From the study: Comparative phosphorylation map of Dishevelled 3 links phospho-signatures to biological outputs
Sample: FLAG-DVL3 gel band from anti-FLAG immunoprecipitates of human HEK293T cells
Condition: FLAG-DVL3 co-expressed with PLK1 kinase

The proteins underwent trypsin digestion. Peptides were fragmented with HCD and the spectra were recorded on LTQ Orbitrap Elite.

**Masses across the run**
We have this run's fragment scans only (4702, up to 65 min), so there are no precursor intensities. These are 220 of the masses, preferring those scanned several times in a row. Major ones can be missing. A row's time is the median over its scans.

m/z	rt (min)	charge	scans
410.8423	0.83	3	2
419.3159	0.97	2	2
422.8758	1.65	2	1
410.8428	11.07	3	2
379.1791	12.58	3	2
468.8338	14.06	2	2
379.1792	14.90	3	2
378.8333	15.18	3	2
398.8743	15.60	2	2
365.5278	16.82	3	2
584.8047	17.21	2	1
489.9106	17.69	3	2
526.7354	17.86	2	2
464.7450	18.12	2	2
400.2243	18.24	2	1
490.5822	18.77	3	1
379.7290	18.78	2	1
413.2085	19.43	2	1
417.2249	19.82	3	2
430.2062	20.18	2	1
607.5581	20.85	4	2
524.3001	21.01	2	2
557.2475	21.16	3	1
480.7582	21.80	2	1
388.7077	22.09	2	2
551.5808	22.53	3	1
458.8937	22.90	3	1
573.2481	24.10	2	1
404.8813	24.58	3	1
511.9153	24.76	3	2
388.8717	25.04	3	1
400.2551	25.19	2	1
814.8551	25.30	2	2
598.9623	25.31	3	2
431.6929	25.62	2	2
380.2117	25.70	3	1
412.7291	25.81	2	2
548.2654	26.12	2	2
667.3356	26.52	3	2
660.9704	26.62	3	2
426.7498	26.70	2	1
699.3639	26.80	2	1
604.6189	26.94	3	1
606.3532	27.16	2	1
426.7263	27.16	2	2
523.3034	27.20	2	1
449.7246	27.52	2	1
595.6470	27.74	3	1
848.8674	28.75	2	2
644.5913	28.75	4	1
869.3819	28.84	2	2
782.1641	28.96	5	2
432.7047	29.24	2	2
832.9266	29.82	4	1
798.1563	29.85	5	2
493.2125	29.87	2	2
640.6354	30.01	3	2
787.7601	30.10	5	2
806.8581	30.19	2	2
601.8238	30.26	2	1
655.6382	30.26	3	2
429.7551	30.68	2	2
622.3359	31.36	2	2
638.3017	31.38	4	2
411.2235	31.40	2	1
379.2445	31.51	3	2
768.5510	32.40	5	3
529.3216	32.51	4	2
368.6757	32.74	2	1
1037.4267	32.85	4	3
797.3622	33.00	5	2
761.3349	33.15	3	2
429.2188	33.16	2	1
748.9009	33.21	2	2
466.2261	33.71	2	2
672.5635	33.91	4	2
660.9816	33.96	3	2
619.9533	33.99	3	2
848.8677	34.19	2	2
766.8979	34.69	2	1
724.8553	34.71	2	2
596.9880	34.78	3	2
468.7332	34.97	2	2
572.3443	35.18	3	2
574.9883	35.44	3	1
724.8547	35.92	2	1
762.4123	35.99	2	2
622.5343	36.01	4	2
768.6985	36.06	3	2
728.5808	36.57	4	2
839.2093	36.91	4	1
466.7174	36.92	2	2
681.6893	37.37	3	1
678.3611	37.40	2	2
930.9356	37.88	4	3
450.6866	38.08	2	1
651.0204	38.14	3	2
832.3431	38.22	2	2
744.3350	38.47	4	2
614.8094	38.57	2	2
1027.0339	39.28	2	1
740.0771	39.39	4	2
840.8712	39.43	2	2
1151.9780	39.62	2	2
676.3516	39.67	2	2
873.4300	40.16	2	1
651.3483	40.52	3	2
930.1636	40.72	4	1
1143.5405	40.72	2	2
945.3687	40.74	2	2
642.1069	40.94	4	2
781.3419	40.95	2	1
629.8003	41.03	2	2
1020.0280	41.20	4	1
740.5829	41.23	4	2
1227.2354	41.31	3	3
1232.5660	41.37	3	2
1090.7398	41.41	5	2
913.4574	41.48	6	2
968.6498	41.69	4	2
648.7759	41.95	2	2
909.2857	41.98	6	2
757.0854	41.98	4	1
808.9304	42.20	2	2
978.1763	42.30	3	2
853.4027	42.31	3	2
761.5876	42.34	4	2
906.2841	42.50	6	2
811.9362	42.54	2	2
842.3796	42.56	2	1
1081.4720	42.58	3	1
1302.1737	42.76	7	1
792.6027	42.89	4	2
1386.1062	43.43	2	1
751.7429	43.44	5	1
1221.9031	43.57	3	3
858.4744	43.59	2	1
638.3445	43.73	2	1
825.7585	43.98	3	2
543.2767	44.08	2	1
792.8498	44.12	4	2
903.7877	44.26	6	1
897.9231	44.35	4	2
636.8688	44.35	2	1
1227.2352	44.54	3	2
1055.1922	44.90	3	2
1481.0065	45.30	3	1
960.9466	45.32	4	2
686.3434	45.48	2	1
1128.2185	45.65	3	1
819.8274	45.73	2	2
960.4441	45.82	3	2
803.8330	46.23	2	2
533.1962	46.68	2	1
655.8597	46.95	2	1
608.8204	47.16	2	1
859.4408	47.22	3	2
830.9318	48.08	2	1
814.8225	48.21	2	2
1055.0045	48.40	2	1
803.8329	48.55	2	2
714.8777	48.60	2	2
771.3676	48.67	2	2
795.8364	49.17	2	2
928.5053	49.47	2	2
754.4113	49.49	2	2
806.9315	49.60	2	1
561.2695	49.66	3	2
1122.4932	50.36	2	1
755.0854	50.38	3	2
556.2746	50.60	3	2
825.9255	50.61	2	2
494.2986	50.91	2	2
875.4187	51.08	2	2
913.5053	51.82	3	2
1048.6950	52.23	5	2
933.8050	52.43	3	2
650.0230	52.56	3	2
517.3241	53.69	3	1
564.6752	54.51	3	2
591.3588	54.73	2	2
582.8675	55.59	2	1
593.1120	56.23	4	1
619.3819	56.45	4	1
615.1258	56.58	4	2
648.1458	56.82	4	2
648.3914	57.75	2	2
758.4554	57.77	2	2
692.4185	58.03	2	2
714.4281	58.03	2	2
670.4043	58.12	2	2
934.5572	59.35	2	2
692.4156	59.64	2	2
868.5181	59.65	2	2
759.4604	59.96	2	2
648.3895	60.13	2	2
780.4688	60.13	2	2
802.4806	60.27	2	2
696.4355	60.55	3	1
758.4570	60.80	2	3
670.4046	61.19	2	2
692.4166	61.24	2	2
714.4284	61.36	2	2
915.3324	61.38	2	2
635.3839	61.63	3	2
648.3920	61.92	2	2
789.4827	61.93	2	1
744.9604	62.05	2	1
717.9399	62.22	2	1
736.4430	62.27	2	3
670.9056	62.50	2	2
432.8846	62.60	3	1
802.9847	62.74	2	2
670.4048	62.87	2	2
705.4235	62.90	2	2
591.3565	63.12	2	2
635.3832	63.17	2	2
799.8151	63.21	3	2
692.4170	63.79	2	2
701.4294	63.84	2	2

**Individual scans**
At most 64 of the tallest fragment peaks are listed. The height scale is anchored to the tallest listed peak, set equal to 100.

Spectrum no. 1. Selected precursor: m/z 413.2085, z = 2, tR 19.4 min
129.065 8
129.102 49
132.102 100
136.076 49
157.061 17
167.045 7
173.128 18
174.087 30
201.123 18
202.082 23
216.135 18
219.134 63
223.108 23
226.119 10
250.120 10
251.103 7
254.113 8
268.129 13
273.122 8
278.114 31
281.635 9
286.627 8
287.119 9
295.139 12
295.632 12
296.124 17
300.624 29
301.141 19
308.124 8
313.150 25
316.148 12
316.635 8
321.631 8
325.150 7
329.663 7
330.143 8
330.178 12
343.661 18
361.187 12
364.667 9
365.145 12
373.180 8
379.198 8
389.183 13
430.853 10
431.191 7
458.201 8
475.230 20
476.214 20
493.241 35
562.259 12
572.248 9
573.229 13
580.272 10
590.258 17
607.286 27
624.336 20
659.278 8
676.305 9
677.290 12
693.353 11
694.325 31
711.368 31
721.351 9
Best candidate: NSKYNSL
Match confidence: 0.99
Identified fragments:
* 132.10 = y1
* 136.08 = immonium Y
* 174.09 = a2
* 201.12 = y2-H2O
* 202.08 = b2
* 216.14 = internal SK
* 219.13 = y2
* 250.12 = internal YN-CO
* 278.11 = internal YN
* 295.14 = b5-H2O++
* 295.63 = b5-NH3++
* 313.15 = b3-NH3
* 316.15 = y3-NH3
* 330.18 = b3
* 361.19 = internal SKY-H2O
* 365.15 = internal YNS
* 379.20 = internal SKY
* 475.23 = b4-H2O
* 476.21 = b4-NH3
* 493.24 = b4
* 590.26 = b5-NH3
* 607.29 = b5
* 624.34 = y5
* 676.31 = b6-H2O
* 677.29 = b6-NH3
* 693.35 = y6-H2O
* 711.37 = y6

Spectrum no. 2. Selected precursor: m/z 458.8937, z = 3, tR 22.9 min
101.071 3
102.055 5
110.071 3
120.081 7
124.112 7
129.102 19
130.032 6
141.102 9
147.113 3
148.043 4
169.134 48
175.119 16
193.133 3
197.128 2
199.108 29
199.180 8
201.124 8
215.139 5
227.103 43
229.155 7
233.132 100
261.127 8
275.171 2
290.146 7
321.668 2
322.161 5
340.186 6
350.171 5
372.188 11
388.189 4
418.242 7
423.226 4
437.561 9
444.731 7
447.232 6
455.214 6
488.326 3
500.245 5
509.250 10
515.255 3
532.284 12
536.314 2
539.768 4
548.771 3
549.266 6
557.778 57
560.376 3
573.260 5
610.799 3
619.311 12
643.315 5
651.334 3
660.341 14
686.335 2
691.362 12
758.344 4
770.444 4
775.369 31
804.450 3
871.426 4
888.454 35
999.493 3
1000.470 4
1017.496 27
Best candidate: M[Oxidation]LPEIDQNKDR
Match confidence: 0.99
Identified fragments:
* 101.07 = immonium Q
* 102.06 = immonium E
* 175.12 = y1
* 197.13 = b2-CH4SO
* 199.11 = internal PE-CO
* 227.10 = internal PE
* 233.13 = a2
* 261.13 = b2
* 290.15 = y2
* 321.67 = y5-H2O++
* 322.16 = y5-NH3++
* 340.19 = internal LPE
* 372.19 = y9+++
* 388.19 = y6++
* 418.24 = y3
* 423.23 = b4-CH4SO
* 437.56 = precursor-CH4SO+++
* 444.73 = y7++
* 455.21 = internal PEID
* 500.25 = y8-H2O++
* 509.25 = y8++
* 515.26 = y4-NH3
* 532.28 = y4
* 548.77 = y9-H2O++
* 549.27 = y9-NH3++
* 557.78 = y9++
* 643.32 = y5-NH3
* 651.33 = b6-CH4SO
* 660.34 = y5
* 758.34 = y6-NH3
* 775.37 = y6
* 871.43 = y7-NH3
* 888.45 = y7
* 999.49 = y8-H2O
* 1000.47 = y8-NH3
* 1017.50 = y8

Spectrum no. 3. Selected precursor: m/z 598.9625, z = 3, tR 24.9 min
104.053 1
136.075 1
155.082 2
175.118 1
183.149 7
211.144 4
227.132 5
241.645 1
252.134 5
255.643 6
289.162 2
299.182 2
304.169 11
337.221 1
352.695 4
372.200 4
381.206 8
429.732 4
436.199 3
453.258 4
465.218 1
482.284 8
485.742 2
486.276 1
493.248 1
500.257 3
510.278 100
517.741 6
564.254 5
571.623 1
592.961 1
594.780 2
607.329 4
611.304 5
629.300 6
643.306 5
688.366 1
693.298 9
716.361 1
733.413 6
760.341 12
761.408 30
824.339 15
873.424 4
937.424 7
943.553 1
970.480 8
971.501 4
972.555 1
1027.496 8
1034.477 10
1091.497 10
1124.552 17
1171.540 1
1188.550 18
Best candidate: R[Dimethyl]GGPGGPPGPLMEQM[Oxidation]GGR
Match confidence: 0.85
Identified fragments:
* 104.05 = immonium M
* 155.08 = internal GP
* 175.12 = y1
* 183.15 = internal PL-CO
* 211.14 = internal PL
* 227.13 = b5++
* 252.13 = internal GPP
* 255.64 = b6++
* 289.16 = y3
* 299.18 = b3
* 304.17 = b7++
* 352.70 = b8++
* 372.20 = b9-H2O++
* 381.21 = b9++
* 429.73 = b10++
* 436.20 = y4
* 453.26 = b5
* 482.28 = a6
* 485.74 = y9-CH4SO++
* 486.28 = b11++
* 493.25 = b6-NH3
* 500.26 = y5-CH4SO
* 510.28 = b6
* 517.74 = y9++
* 564.25 = y5
* 592.96 = precursor-H2O+++
* 594.78 = y11++
* 607.33 = b7
* 611.30 = y12-CH4SO++
* 629.30 = y6-CH4SO
* 643.31 = y12++
* 693.30 = y6
* 733.41 = a9
* 760.34 = y7-CH4SO
* 761.41 = b9
* 824.34 = y7
* 873.42 = y8-CH4SO
* 937.42 = y8
* 970.48 = y9-CH4SO
* 1027.50 = y10-CH4SO
* 1034.48 = y9
* 1091.50 = y10
* 1124.55 = y11-CH4SO
* 1188.55 = y11

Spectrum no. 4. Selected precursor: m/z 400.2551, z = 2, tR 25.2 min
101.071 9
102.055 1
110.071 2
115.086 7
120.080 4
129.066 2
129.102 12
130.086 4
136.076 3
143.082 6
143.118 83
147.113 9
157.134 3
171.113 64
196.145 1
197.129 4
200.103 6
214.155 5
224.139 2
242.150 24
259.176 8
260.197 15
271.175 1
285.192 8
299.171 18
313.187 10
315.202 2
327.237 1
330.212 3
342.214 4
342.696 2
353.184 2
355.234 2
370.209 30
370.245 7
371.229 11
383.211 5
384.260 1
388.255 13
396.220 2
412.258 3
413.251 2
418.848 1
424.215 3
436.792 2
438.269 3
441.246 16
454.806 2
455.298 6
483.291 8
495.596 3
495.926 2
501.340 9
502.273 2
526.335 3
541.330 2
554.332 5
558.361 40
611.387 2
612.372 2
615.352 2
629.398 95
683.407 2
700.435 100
Best candidate: VAAGLQIK
Match confidence: 0.99
Identified fragments:
* 101.07 = immonium Q
* 115.09 = internal AA-CO
* 129.07 = internal AG
* 129.10 = y1-H2O
* 130.09 = y1-NH3
* 143.08 = internal AA
* 143.12 = a2
* 147.11 = y1
* 171.11 = b2
* 200.10 = internal AAG
* 214.16 = a3
* 224.14 = b3-H2O
* 242.15 = b3
* 260.20 = y2
* 271.18 = a4
* 299.17 = b4
* 313.19 = internal AAGL
* 315.20 = y6++
* 355.23 = internal LQI
* 370.21 = internal AGLQ
* 370.25 = y3-H2O
* 371.23 = y3-NH3
* 384.26 = a5
* 388.26 = y3
* 412.26 = b5
* 501.34 = y4
* 541.33 = y5-NH3
* 558.36 = y5
* 612.37 = y6-NH3
* 629.40 = y6
* 683.41 = y7-NH3
* 700.44 = y7

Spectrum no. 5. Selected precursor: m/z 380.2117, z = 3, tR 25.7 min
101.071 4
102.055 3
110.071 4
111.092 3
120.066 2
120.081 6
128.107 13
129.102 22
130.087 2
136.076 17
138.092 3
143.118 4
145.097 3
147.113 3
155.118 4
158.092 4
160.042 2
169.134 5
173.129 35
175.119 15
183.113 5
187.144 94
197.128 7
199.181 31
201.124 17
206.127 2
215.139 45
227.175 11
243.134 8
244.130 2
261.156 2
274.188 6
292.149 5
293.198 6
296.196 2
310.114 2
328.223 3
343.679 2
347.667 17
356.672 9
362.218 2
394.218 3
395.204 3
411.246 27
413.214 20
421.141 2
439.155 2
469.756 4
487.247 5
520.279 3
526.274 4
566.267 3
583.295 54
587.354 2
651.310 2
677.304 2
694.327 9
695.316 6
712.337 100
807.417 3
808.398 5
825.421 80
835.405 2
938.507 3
Best candidate: VTLLEGDHVR
Match confidence: 0.99
Identified fragments:
* 102.06 = immonium E
* 110.07 = immonium H
* 158.09 = y1-NH3
* 173.13 = a2
* 175.12 = y1
* 183.11 = b2-H2O
* 187.14 = internal TL-CO
* 197.13 = internal TL-H2O
* 199.18 = internal LL-CO
* 201.12 = b2
* 206.13 = y3++
* 215.14 = internal TL
* 227.18 = internal LL
* 243.13 = internal LE
* 274.19 = y2
* 292.15 = y5++
* 296.20 = b3-H2O
* 310.11 = internal GDH
* 328.22 = internal TLL
* 347.67 = y6-H2O++
* 356.67 = y6++
* 394.22 = y3-NH3
* 411.25 = y3
* 413.21 = y7++
* 439.16 = internal EGDH
* 469.76 = y8++
* 520.28 = y9++
* 526.27 = y4
* 566.27 = y5-NH3
* 583.30 = y5
* 694.33 = y6-H2O
* 695.32 = y6-NH3
* 712.34 = y6
* 807.42 = y7-H2O
* 808.40 = y7-NH3
* 825.42 = y7
* 938.51 = y8

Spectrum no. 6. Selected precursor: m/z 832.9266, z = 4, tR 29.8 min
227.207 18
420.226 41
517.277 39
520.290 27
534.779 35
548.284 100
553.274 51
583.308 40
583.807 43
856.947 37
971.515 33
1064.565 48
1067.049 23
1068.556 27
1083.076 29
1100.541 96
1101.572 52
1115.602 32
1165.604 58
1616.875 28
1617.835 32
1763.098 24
Best candidate: APQQQPPPQQPPPPQPPPQQPPPPPSYSPAR
Match confidence: 0.60
Identified fragments:
* 420.23 = internal QPPP
* 517.28 = internal PPPPQ
* 534.78 = y10++
* 548.28 = internal PPPQQ
* 553.27 = b5
* 583.31 = y11++
* 583.81 = y11++ M+1
* 856.95 = y16++
* 1068.56 = y10
* 1100.54 = b10
* 1165.60 = y11

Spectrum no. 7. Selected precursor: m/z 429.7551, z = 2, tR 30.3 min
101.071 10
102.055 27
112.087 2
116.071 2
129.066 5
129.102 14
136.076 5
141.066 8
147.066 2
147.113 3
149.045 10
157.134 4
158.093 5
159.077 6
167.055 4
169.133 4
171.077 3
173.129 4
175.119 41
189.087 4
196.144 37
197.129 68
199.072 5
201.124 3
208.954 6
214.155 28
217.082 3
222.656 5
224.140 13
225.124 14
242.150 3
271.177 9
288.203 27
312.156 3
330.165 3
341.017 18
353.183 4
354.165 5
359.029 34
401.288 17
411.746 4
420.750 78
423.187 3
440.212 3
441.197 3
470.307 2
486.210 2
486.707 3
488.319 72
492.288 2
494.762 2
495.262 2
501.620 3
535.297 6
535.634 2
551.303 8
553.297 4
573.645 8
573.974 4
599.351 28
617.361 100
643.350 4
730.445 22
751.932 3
Best candidate: QLESLIR
Match confidence: 0.99
Identified fragments:
* 101.07 = a1
* 102.06 = immonium E
* 112.09 = immonium R-NH3
* 158.09 = y1-NH3
* 173.13 = internal SL-CO
* 175.12 = y1
* 189.09 = internal ES-CO
* 199.07 = internal ES-H2O
* 201.12 = internal SL
* 214.16 = a2
* 217.08 = internal ES
* 224.14 = b2-H2O
* 225.12 = b2-NH3
* 242.15 = b2
* 271.18 = y2-NH3
* 288.20 = y2
* 312.16 = internal LES-H2O
* 330.17 = internal LES
* 353.18 = b3-H2O
* 354.17 = b3-NH3
* 401.29 = y3
* 420.75 = precursor-H2O++
* 440.21 = b4-H2O
* 441.20 = b4-NH3
* 470.31 = y4-H2O
* 488.32 = y4
* 553.30 = b5-H2O
* 599.35 = y5-H2O
* 617.36 = y5
* 730.45 = y6

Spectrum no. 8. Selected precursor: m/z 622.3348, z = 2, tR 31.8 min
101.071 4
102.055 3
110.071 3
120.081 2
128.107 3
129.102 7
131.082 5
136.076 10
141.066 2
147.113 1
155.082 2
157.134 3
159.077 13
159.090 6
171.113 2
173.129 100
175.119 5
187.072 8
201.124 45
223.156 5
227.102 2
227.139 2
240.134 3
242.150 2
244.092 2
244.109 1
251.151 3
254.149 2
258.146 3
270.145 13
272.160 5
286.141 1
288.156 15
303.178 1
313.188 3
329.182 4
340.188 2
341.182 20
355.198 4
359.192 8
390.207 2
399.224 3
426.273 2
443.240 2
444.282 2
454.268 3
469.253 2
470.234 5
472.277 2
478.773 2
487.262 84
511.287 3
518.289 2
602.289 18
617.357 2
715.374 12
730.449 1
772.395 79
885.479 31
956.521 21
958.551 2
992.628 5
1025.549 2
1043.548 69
Best candidate: TVSALGLDPSGAR
Match confidence: 0.99
Identified fragments:
* 131.08 = internal SA-CO
* 141.07 = internal SA-H2O
* 159.08 = internal SA
* 171.11 = internal LG
* 173.13 = a2
* 175.12 = y1
* 201.12 = b2
* 240.13 = internal VSA-H2O
* 242.15 = internal ALG
* 254.15 = internal SAL-H2O
* 258.15 = internal VSA
* 270.15 = b3-H2O
* 272.16 = internal SAL
* 286.14 = internal GLD
* 288.16 = b3
* 303.18 = y3
* 329.18 = internal SALG
* 341.18 = b4-H2O
* 359.19 = b4
* 390.21 = y4
* 399.22 = internal LGLD
* 443.24 = y9++
* 444.28 = a5
* 454.27 = b5-H2O
* 469.25 = y5-H2O
* 470.23 = y5-NH3
* 472.28 = b5
* 487.26 = y5
* 511.29 = b6-H2O
* 602.29 = y6
* 715.37 = y7
* 772.40 = y8
* 885.48 = y9
* 956.52 = y10
* 1043.55 = y11

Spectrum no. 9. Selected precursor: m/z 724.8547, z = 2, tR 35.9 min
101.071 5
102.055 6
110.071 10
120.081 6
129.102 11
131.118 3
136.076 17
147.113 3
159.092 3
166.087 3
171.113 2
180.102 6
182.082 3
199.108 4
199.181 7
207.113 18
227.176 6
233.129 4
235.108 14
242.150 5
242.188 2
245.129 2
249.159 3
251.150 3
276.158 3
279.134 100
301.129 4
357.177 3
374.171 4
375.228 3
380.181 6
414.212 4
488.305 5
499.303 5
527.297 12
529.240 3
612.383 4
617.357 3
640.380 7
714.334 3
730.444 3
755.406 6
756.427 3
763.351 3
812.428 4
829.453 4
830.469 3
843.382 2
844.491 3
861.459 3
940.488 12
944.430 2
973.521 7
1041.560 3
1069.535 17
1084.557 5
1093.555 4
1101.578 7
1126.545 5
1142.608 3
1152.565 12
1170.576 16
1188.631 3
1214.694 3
Best candidate: IIYHLDGQETPY
Match confidence: 0.99
Identified fragments:
* 101.07 = immonium Q
* 102.06 = immonium E
* 110.07 = immonium H
* 136.08 = immonium Y
* 171.11 = internal TP-CO
* 182.08 = y1
* 199.11 = internal TP
* 199.18 = a2
* 227.18 = b2
* 251.15 = internal HL
* 279.13 = y2
* 301.13 = internal YH
* 380.18 = y3
* 414.21 = internal IYH
* 499.30 = a4
* 527.30 = b4
* 529.24 = internal YHLD
* 612.38 = a5
* 640.38 = b5
* 755.41 = b6
* 812.43 = b7
* 940.49 = b8
* 1069.54 = b9
* 1152.57 = b10-H2O
* 1170.58 = b10

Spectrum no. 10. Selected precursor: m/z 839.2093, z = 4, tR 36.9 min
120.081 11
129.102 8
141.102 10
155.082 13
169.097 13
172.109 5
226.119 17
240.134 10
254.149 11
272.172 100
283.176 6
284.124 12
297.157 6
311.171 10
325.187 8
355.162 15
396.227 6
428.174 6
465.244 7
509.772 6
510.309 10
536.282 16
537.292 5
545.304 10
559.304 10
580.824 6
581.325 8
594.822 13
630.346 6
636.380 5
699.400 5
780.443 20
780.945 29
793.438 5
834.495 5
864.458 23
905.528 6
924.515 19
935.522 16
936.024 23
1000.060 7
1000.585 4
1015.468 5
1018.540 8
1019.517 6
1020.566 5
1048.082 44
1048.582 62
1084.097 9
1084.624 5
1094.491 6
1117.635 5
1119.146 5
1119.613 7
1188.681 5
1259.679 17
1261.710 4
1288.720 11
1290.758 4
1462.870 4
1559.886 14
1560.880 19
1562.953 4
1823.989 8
Best candidate: APADPGKAGVPGVAAPGAPAAAPPAKEIPEVLVDPR
Match confidence: 0.90
Identified fragments:
* 141.10 = a2
* 155.08 = internal PG
* 169.10 = b2
* 226.12 = internal APG
* 240.13 = b3
* 254.15 = internal GVP
* 272.17 = y2
* 283.18 = internal PGK
* 284.12 = internal PAD
* 297.16 = internal AAPG
* 311.17 = internal GVPG
* 325.19 = internal AGVP
* 355.16 = b4
* 396.23 = internal PGVAA
* 465.24 = internal PGAPAA
* 509.77 = b12++
* 559.30 = b13++
* 594.82 = b14++
* 630.35 = b15++
* 780.44 = y14++
* 780.95 = y14++ M+1
* 864.46 = b10
* 924.52 = y8
* 935.52 = y18++
* 936.02 = y18++ M+1
* 1018.54 = b12
* 1020.57 = y9-NH3
* 1048.08 = y21++
* 1048.58 = y21++ M+1
* 1259.68 = b15
* 1559.89 = y14
* 1560.88 = y14 M+1

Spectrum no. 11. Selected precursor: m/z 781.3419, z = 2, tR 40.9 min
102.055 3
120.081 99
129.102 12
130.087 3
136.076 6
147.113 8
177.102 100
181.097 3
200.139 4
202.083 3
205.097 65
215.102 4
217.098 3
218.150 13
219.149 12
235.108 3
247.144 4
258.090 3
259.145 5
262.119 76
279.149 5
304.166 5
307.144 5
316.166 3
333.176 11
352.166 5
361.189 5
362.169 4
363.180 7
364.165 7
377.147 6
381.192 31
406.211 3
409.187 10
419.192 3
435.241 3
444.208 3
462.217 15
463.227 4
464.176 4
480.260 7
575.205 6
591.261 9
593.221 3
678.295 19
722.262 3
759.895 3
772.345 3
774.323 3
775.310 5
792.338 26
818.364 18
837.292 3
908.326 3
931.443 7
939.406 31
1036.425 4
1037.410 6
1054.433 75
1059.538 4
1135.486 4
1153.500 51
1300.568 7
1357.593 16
Best candidate: GFGFVDFNSEEDAK
Match confidence: 0.99
Identified fragments:
* 102.06 = immonium E
* 120.08 = immonium F
* 129.10 = y1-H2O
* 130.09 = y1-NH3
* 147.11 = y1
* 177.10 = a2
* 200.14 = y2-H2O
* 202.08 = internal NS
* 205.10 = b2
* 215.10 = internal VD
* 218.15 = y2
* 219.15 = internal FV-CO
* 247.14 = internal FV
* 262.12 = b3
* 304.17 = internal GFV
* 333.18 = y3
* 352.17 = internal FGF
* 362.17 = internal FVD
* 377.15 = internal DFN
* 381.19 = a4
* 409.19 = b4
* 419.19 = internal GFVD
* 444.21 = y4-H2O
* 462.22 = y4
* 464.18 = internal DFNS
* 591.26 = y5
* 678.30 = y6
* 772.35 = precursor-H2O++
* 774.32 = y7-H2O
* 775.31 = y7-NH3
* 792.34 = y7
* 939.41 = y8
* 1036.43 = y9-H2O
* 1037.41 = y9-NH3
* 1054.43 = y9
* 1135.49 = y10-H2O
* 1153.50 = y10
* 1300.57 = y11
* 1357.59 = y12

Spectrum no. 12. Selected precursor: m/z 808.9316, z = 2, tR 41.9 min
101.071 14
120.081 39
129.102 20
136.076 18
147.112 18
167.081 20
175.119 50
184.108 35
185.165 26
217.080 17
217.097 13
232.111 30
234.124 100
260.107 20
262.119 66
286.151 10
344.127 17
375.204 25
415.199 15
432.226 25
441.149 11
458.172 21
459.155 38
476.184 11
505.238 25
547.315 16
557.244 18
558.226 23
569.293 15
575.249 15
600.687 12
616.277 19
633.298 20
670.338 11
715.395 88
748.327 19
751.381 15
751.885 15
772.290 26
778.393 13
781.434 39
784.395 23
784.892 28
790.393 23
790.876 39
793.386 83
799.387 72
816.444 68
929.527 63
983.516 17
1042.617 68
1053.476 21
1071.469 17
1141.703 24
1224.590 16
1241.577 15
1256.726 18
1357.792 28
Best candidate: QMTDVLLTPATDALK
Match confidence: 0.99
Identified fragments:
* 101.07 = a1
* 129.10 = y1-H2O
* 147.11 = y1
* 232.11 = a2
* 260.11 = b2
* 344.13 = b3-NH3
* 458.17 = b4-H2O
* 459.16 = b4-NH3
* 476.18 = b4
* 547.32 = y5
* 557.24 = b5-H2O
* 558.23 = b5-NH3
* 569.29 = internal PATDAL
* 575.25 = b5
* 715.40 = y7
* 784.40 = b7-NH3
* 816.44 = y8
* 929.53 = y9
* 1042.62 = y10
* 1141.70 = y11
* 1256.73 = y12

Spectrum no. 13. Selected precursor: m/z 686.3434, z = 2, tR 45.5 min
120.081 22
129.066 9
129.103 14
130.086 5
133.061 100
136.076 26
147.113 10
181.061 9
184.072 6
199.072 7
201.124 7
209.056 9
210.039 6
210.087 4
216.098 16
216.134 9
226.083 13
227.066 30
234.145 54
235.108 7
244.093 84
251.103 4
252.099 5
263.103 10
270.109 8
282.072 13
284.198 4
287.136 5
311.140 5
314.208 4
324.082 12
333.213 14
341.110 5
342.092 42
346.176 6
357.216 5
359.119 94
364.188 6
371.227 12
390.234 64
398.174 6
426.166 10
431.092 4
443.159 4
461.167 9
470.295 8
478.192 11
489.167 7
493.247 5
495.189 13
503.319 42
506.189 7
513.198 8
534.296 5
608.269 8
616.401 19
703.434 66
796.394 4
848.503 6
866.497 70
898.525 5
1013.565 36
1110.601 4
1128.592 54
Best candidate: DQDFYSLLGVSK
Match confidence: 0.99
Identified fragments:
* 120.08 = immonium F
* 129.10 = y1-H2O
* 130.09 = y1-NH3
* 136.08 = immonium Y
* 147.11 = y1
* 201.12 = internal SL
* 216.10 = a2
* 216.13 = y2-H2O
* 226.08 = b2-H2O
* 227.07 = b2-NH3
* 234.15 = y2
* 235.11 = internal DF-CO
* 244.09 = b2
* 251.10 = internal YS
* 263.10 = internal DF
* 284.20 = internal LLG
* 311.14 = internal FY
* 314.21 = internal SLL
* 333.21 = y3
* 341.11 = b3-H2O
* 342.09 = b3-NH3
* 346.18 = internal YSL-H2O
* 357.22 = internal LGVS
* 359.12 = b3
* 364.19 = internal YSL
* 371.23 = internal SLLG
* 390.23 = y4
* 398.17 = internal FYS
* 426.17 = internal DFY
* 478.19 = a4
* 503.32 = y5
* 506.19 = b4
* 513.20 = internal DFYS
* 616.40 = y6
* 703.43 = y7
* 866.50 = y8
* 1013.57 = y9
* 1128.59 = y10

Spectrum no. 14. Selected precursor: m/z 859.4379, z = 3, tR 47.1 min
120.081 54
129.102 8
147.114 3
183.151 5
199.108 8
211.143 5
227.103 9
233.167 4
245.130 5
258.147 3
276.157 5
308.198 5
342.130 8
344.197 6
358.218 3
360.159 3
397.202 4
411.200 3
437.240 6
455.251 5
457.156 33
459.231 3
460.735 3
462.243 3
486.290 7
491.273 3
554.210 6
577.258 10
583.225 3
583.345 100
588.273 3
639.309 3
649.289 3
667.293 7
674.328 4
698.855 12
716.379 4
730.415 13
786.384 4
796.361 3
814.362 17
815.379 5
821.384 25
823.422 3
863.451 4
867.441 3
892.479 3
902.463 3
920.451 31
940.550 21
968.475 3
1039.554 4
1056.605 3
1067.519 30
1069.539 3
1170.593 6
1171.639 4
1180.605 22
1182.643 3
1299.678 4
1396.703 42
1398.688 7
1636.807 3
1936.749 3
Best candidate: GFKEDPFVFIPEDDPLFPPIEK
Match confidence: 0.99
Identified fragments:
* 120.08 = immonium F
* 129.10 = y1-H2O
* 147.11 = y1
* 183.15 = internal IP-CO
* 199.11 = internal PE-CO
* 211.14 = internal IP
* 227.10 = internal PE
* 245.13 = internal PF
* 258.15 = y2-H2O
* 276.16 = y2
* 308.20 = internal PPI
* 342.13 = internal EDP
* 344.20 = internal PFV
* 411.20 = b7++
* 437.24 = internal PPIE
* 457.16 = internal PEDD
* 460.74 = b8++
* 462.24 = b4
* 486.29 = y4
* 554.21 = internal PEDDP
* 577.26 = b5
* 583.35 = y5
* 667.29 = internal PEDDPL
* 698.86 = y12++
* 730.42 = y6
* 821.38 = b7
* 920.45 = b8
* 940.55 = y8
* 1067.52 = b9
* 1170.59 = y10
* 1180.61 = b10
* 1396.70 = y12

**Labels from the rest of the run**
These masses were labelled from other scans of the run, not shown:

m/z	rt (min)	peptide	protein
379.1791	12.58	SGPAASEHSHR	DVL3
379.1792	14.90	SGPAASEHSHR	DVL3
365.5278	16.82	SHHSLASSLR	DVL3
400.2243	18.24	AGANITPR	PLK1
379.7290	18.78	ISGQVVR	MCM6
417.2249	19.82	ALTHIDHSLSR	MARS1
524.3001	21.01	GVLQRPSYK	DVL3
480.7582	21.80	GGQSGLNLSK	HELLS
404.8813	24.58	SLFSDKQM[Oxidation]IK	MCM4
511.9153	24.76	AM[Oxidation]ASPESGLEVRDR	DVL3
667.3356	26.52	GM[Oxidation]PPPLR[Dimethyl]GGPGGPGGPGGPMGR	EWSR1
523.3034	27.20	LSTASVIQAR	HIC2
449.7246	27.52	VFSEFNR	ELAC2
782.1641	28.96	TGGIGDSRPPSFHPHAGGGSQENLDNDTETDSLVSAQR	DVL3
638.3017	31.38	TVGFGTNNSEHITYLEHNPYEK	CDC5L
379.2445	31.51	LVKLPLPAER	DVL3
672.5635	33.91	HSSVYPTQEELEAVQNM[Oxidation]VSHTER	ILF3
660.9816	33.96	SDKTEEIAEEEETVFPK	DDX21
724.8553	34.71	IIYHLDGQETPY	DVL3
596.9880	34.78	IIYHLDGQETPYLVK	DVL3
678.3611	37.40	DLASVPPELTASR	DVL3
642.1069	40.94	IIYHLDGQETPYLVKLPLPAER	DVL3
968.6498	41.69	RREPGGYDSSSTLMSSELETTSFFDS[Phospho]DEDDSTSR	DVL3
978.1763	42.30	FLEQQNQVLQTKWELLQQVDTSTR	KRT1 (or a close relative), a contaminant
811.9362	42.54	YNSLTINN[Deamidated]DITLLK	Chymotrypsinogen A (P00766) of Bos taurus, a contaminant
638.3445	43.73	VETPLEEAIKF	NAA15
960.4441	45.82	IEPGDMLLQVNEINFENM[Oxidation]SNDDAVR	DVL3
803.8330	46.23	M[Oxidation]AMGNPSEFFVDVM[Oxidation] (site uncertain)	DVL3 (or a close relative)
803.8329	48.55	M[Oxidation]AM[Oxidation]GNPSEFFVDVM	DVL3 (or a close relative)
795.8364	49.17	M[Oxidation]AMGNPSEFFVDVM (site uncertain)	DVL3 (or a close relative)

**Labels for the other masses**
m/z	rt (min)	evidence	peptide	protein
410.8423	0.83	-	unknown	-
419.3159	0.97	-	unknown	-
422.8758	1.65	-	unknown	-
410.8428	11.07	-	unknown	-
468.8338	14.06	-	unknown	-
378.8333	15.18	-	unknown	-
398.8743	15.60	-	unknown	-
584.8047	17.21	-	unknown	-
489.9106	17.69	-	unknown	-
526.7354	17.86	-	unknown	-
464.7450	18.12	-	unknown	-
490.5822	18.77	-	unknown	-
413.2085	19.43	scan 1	NSKYNSL	Chymotrypsinogen A (P00766) of Bos taurus, a contaminant
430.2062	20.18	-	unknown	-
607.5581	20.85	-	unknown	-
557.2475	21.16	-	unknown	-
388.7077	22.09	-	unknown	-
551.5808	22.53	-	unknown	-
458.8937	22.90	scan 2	M[Oxidation]LPEIDQNKDR	EIF4G2
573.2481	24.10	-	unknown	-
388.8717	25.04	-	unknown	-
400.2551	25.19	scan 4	VAAGLQIK	KPNB1
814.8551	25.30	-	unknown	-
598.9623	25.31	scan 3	R[Dimethyl]GGPGGPPGPLMEQM[Oxidation]GGR	EWSR1
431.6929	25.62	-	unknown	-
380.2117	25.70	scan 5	VTLLEGDHVR	CSDE1
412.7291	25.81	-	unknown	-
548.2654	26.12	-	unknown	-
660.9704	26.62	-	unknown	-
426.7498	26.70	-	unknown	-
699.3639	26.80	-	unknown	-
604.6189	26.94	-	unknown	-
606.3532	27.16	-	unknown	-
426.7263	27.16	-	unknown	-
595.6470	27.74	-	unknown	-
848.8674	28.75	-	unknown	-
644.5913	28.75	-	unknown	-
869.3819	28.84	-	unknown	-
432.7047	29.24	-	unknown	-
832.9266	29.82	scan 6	APQQQPPPQQPPPPQPPPQQPPPPPSYSPAR (uncertain)	HNRNPUL1, if the peptide is right
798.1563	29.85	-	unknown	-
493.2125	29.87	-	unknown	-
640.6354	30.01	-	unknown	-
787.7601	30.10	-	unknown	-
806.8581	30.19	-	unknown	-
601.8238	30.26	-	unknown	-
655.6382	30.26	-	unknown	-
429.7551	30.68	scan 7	QLESLIR	MCM4 (or a close relative)
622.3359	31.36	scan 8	TVSALGLDPSGAR	WDR70
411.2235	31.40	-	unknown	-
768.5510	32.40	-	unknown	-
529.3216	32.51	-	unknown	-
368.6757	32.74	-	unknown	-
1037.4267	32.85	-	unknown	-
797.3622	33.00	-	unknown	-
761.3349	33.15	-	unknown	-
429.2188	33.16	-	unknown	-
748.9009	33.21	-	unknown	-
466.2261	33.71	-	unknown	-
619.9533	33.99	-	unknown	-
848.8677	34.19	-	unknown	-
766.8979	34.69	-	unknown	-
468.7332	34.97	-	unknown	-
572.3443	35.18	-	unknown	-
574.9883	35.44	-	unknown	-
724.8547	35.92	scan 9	IIYHLDGQETPY	DVL3
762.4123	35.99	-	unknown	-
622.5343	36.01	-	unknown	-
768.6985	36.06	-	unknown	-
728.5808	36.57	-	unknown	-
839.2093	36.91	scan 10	APADPGKAGVPGVAAPGAPAAAPPAKEIPEVLVDPR	PLK1
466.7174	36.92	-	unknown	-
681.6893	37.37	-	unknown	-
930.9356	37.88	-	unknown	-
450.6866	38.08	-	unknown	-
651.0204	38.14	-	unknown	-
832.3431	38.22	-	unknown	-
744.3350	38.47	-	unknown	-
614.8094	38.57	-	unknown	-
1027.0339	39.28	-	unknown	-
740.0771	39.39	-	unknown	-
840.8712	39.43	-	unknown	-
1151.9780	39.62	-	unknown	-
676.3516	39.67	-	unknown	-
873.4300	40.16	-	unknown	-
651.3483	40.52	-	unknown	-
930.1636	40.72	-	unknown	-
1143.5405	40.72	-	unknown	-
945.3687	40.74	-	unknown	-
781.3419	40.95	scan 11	GFGFVDFNSEEDAK	NCL
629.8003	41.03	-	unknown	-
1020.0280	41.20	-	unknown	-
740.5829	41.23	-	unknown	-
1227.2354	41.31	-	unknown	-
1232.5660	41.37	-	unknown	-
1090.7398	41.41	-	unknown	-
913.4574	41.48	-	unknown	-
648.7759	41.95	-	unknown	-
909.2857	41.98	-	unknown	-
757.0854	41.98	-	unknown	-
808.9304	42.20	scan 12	QMTDVLLTPATDALK	NUP93
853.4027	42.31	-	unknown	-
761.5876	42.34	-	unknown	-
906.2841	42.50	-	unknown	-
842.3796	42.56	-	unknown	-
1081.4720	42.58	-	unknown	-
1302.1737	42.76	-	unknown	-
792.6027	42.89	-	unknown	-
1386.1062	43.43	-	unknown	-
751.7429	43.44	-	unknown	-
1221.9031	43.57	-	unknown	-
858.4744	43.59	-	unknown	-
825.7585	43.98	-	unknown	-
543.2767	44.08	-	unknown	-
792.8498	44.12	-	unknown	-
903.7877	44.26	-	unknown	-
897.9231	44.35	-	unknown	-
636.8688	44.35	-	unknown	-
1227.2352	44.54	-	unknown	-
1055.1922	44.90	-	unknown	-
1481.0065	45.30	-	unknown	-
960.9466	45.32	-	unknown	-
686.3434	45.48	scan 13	DQDFYSLLGVSK	DNAJC10
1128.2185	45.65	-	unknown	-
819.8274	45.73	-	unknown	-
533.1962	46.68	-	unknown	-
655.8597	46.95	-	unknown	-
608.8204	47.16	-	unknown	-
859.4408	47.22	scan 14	GFKEDPFVFIPEDDPLFPPIEK	NSUN2
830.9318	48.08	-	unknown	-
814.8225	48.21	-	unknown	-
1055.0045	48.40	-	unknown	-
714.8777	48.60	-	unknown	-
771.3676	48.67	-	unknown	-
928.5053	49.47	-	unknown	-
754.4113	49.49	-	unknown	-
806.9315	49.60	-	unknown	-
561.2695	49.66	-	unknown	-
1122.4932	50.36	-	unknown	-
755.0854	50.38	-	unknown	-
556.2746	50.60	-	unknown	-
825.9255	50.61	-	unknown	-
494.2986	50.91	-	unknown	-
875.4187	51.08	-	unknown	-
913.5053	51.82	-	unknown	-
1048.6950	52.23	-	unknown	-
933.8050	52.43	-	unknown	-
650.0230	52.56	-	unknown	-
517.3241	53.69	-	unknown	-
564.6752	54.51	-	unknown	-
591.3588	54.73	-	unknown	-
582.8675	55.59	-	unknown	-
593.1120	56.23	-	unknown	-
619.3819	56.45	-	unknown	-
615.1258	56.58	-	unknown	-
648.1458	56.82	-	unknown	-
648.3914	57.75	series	likely a PEG-type polymer or detergent, in a series with steps of C2H4O	-
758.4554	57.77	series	likely a PEG-type polymer or detergent, in a series with steps of C2H4O	-
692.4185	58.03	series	likely a PEG-type polymer or detergent, in a series with steps of C2H4O	-
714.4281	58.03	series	likely a PEG-type polymer or detergent, in a series with steps of C2H4O	-
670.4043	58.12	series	likely a PEG-type polymer or detergent, in a series with steps of C2H4O	-
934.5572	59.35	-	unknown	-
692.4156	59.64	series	likely a PEG-type polymer or detergent, in a series with steps of C2H4O	-
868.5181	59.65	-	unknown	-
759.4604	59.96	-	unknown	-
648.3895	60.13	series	likely a PEG-type polymer or detergent, in a series with steps of C2H4O	-
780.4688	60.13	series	likely a PEG-type polymer or detergent, in a series with steps of C2H4O	-
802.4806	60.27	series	likely a PEG-type polymer or detergent, in a series with steps of C2H4O	-
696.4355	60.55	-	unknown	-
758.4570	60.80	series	likely a PEG-type polymer or detergent, in a series with steps of C2H4O	-
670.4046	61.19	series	likely a PEG-type polymer or detergent, in a series with steps of C2H4O	-
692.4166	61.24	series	likely a PEG-type polymer or detergent, in a series with steps of C2H4O	-
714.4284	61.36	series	likely a PEG-type polymer or detergent, in a series with steps of C2H4O	-
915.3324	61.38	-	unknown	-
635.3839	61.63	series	likely a PEG-type polymer or detergent, in a series with steps of C2H4O	-
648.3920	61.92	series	likely a PEG-type polymer or detergent, in a series with steps of C2H4O	-
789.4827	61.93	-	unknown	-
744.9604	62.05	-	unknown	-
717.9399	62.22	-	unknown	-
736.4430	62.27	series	likely a PEG-type polymer or detergent, in a series with steps of C2H4O	-
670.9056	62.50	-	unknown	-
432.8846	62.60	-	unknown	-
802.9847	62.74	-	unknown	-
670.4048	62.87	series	likely a PEG-type polymer or detergent, in a series with steps of C2H4O	-
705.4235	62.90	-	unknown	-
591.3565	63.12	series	likely a PEG-type polymer or detergent, in a series with steps of C2H4O	-
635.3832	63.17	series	likely a PEG-type polymer or detergent, in a series with steps of C2H4O	-
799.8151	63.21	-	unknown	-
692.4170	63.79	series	likely a PEG-type polymer or detergent, in a series with steps of C2H4O	-
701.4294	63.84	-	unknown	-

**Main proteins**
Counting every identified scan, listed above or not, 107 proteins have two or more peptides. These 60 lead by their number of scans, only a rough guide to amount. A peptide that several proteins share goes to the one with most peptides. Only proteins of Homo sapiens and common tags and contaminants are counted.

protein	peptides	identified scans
Segment polarity protein dishevelled homolog DVL-3 (DVL3, Q92997)	79	134
Heat shock protein HSP 90-beta (HSP90AB1, P08238)	52	56
N-alpha-acetyltransferase 15, NatA auxiliary subunit (NAA15, Q9BXJ9)	46	54
Heterogeneous nuclear ribonucleoprotein U-like protein 1 (HNRNPUL1, Q9BUJ2)	44	54
C-1-tetrahydrofolate synthase, cytoplasmic (MTHFD1, P11586)	36	36
Elongation factor 2 (EEF2, P13639)	33	36
DNA replication licensing factor MCM5 (MCM5, P33992)	31	35
RNA cytosine C(5)-methyltransferase NSUN2 (NSUN2, Q08J23)	29	31
DNA replication licensing factor MCM4 (MCM4, P33991)	25	29
Glycogen phosphorylase, liver form (PYGL, P06737)	24	27
Nucleolar RNA helicase 2 (DDX21, Q9NR30)	23	26
Keratin, type II cytoskeletal 1 (KRT1, P04264), a common contaminant	23	25
Chymotrypsinogen A (P00766, Bos taurus), a common contaminant	19	24
Interleukin enhancer-binding factor 3 (ILF3, Q12906)	17	23
AP-2 complex subunit alpha-2 (AP2A2, O94973)	20	22
RNA-binding protein EWS (EWSR1, Q01844)	14	22
Methionine--tRNA ligase, cytoplasmic (MARS1, P56192)	21	21
DnaJ homolog subfamily C member 10 (DNAJC10, Q8IXB1)	19	20
Heat shock protein HSP 90-alpha (HSP90AA1, P07900)	19	20
X-ray repair cross-complementing protein 5 (XRCC5, P13010)	19	20
Nucleolin (NCL, P19338)	19	19
Cell division cycle 5-like protein (CDC5L, Q99459)	18	18
Keratin, type I cytoskeletal 10 (KRT10, P13645), a common contaminant	16	17
AP-2 complex subunit beta (AP2B1, P63010)	16	17
FACT complex subunit SSRP1 (SSRP1, Q08945)	16	16
26S proteasome non-ATPase regulatory subunit 2 (PSMD2, Q13200)	13	16
DNA replication licensing factor MCM3 (MCM3, P25205)	15	15
Endoplasmin (HSP90B1, P14625)	15	15
DNA replication licensing factor MCM6 (MCM6, Q14566)	15	15
Zinc phosphodiesterase ELAC protein 2 (ELAC2, Q9BQ52)	14	14
Puromycin-sensitive aminopeptidase (NPEPPS, P55786)	14	14
Eukaryotic translation initiation factor 4 gamma 2 (EIF4G2, P78344)	13	14
ATP-dependent RNA helicase DHX15 (DHX15, O43143)	12	14
Nuclear pore complex protein Nup93 (NUP93, Q8N1F7)	13	13
Coatomer subunit gamma-1 (COPG1, Q9Y678)	13	13
Stress-70 protein, mitochondrial (HSPA9, P38646)	12	13
Coatomer subunit beta (COPB1, P53618)	12	13
Segment polarity protein dishevelled homolog DVL-2 (DVL2, O14641)	11	13
Serine/threonine-protein kinase PLK1 (PLK1, P53350)	12	12
Ribonucleoside-diphosphate reductase large subunit (RRM1, P23921)	12	12
Importin subunit beta-1 (KPNB1, Q14974)	11	12
Cold shock domain-containing protein E1 (CSDE1, O75534)	11	11
Keratin, type I cytoskeletal 9 (KRT9, P35527), a common contaminant	11	11
Lymphoid-specific helicase (HELLS, Q9NRZ9)	11	11
Kinesin-like protein KIF2A (KIF2A, O00139)	11	11
ATP-dependent RNA helicase DDX1 (DDX1, Q92499)	11	11
Coatomer subunit beta' (COPB2, P35606)	10	10
DNA mismatch repair protein Msh2 (MSH2, P43246)	10	10
Exportin-2 (CSE1L, P55060)	9	9
Keratin, type II cytoskeletal 2 epidermal (KRT2, P35908), a common contaminant	9	9
Programmed cell death 6-interacting protein (PDCD6IP, Q8WUM4)	8	8
Protein unc-45 homolog A (UNC45A, Q9H3U1)	8	8
A-kinase anchor protein 8-like (AKAP8L, Q9ULX6)	7	7
Condensin complex subunit 2 (NCAPH, Q15003)	7	7
DNA ligase 3 (LIG3, P49916)	7	7
Albumin (ALB, P02769, Bos taurus), a common contaminant	7	7
Calnexin (CANX, P27824)	6	7
Cleavage and polyadenylation specificity factor subunit 2 (CPSF2, Q9P2I0)	6	6
Exosome complex component 10 (EXOSC10, Q01780)	6	6
Transitional endoplasmic reticulum ATPase (VCP, P55072)	6	6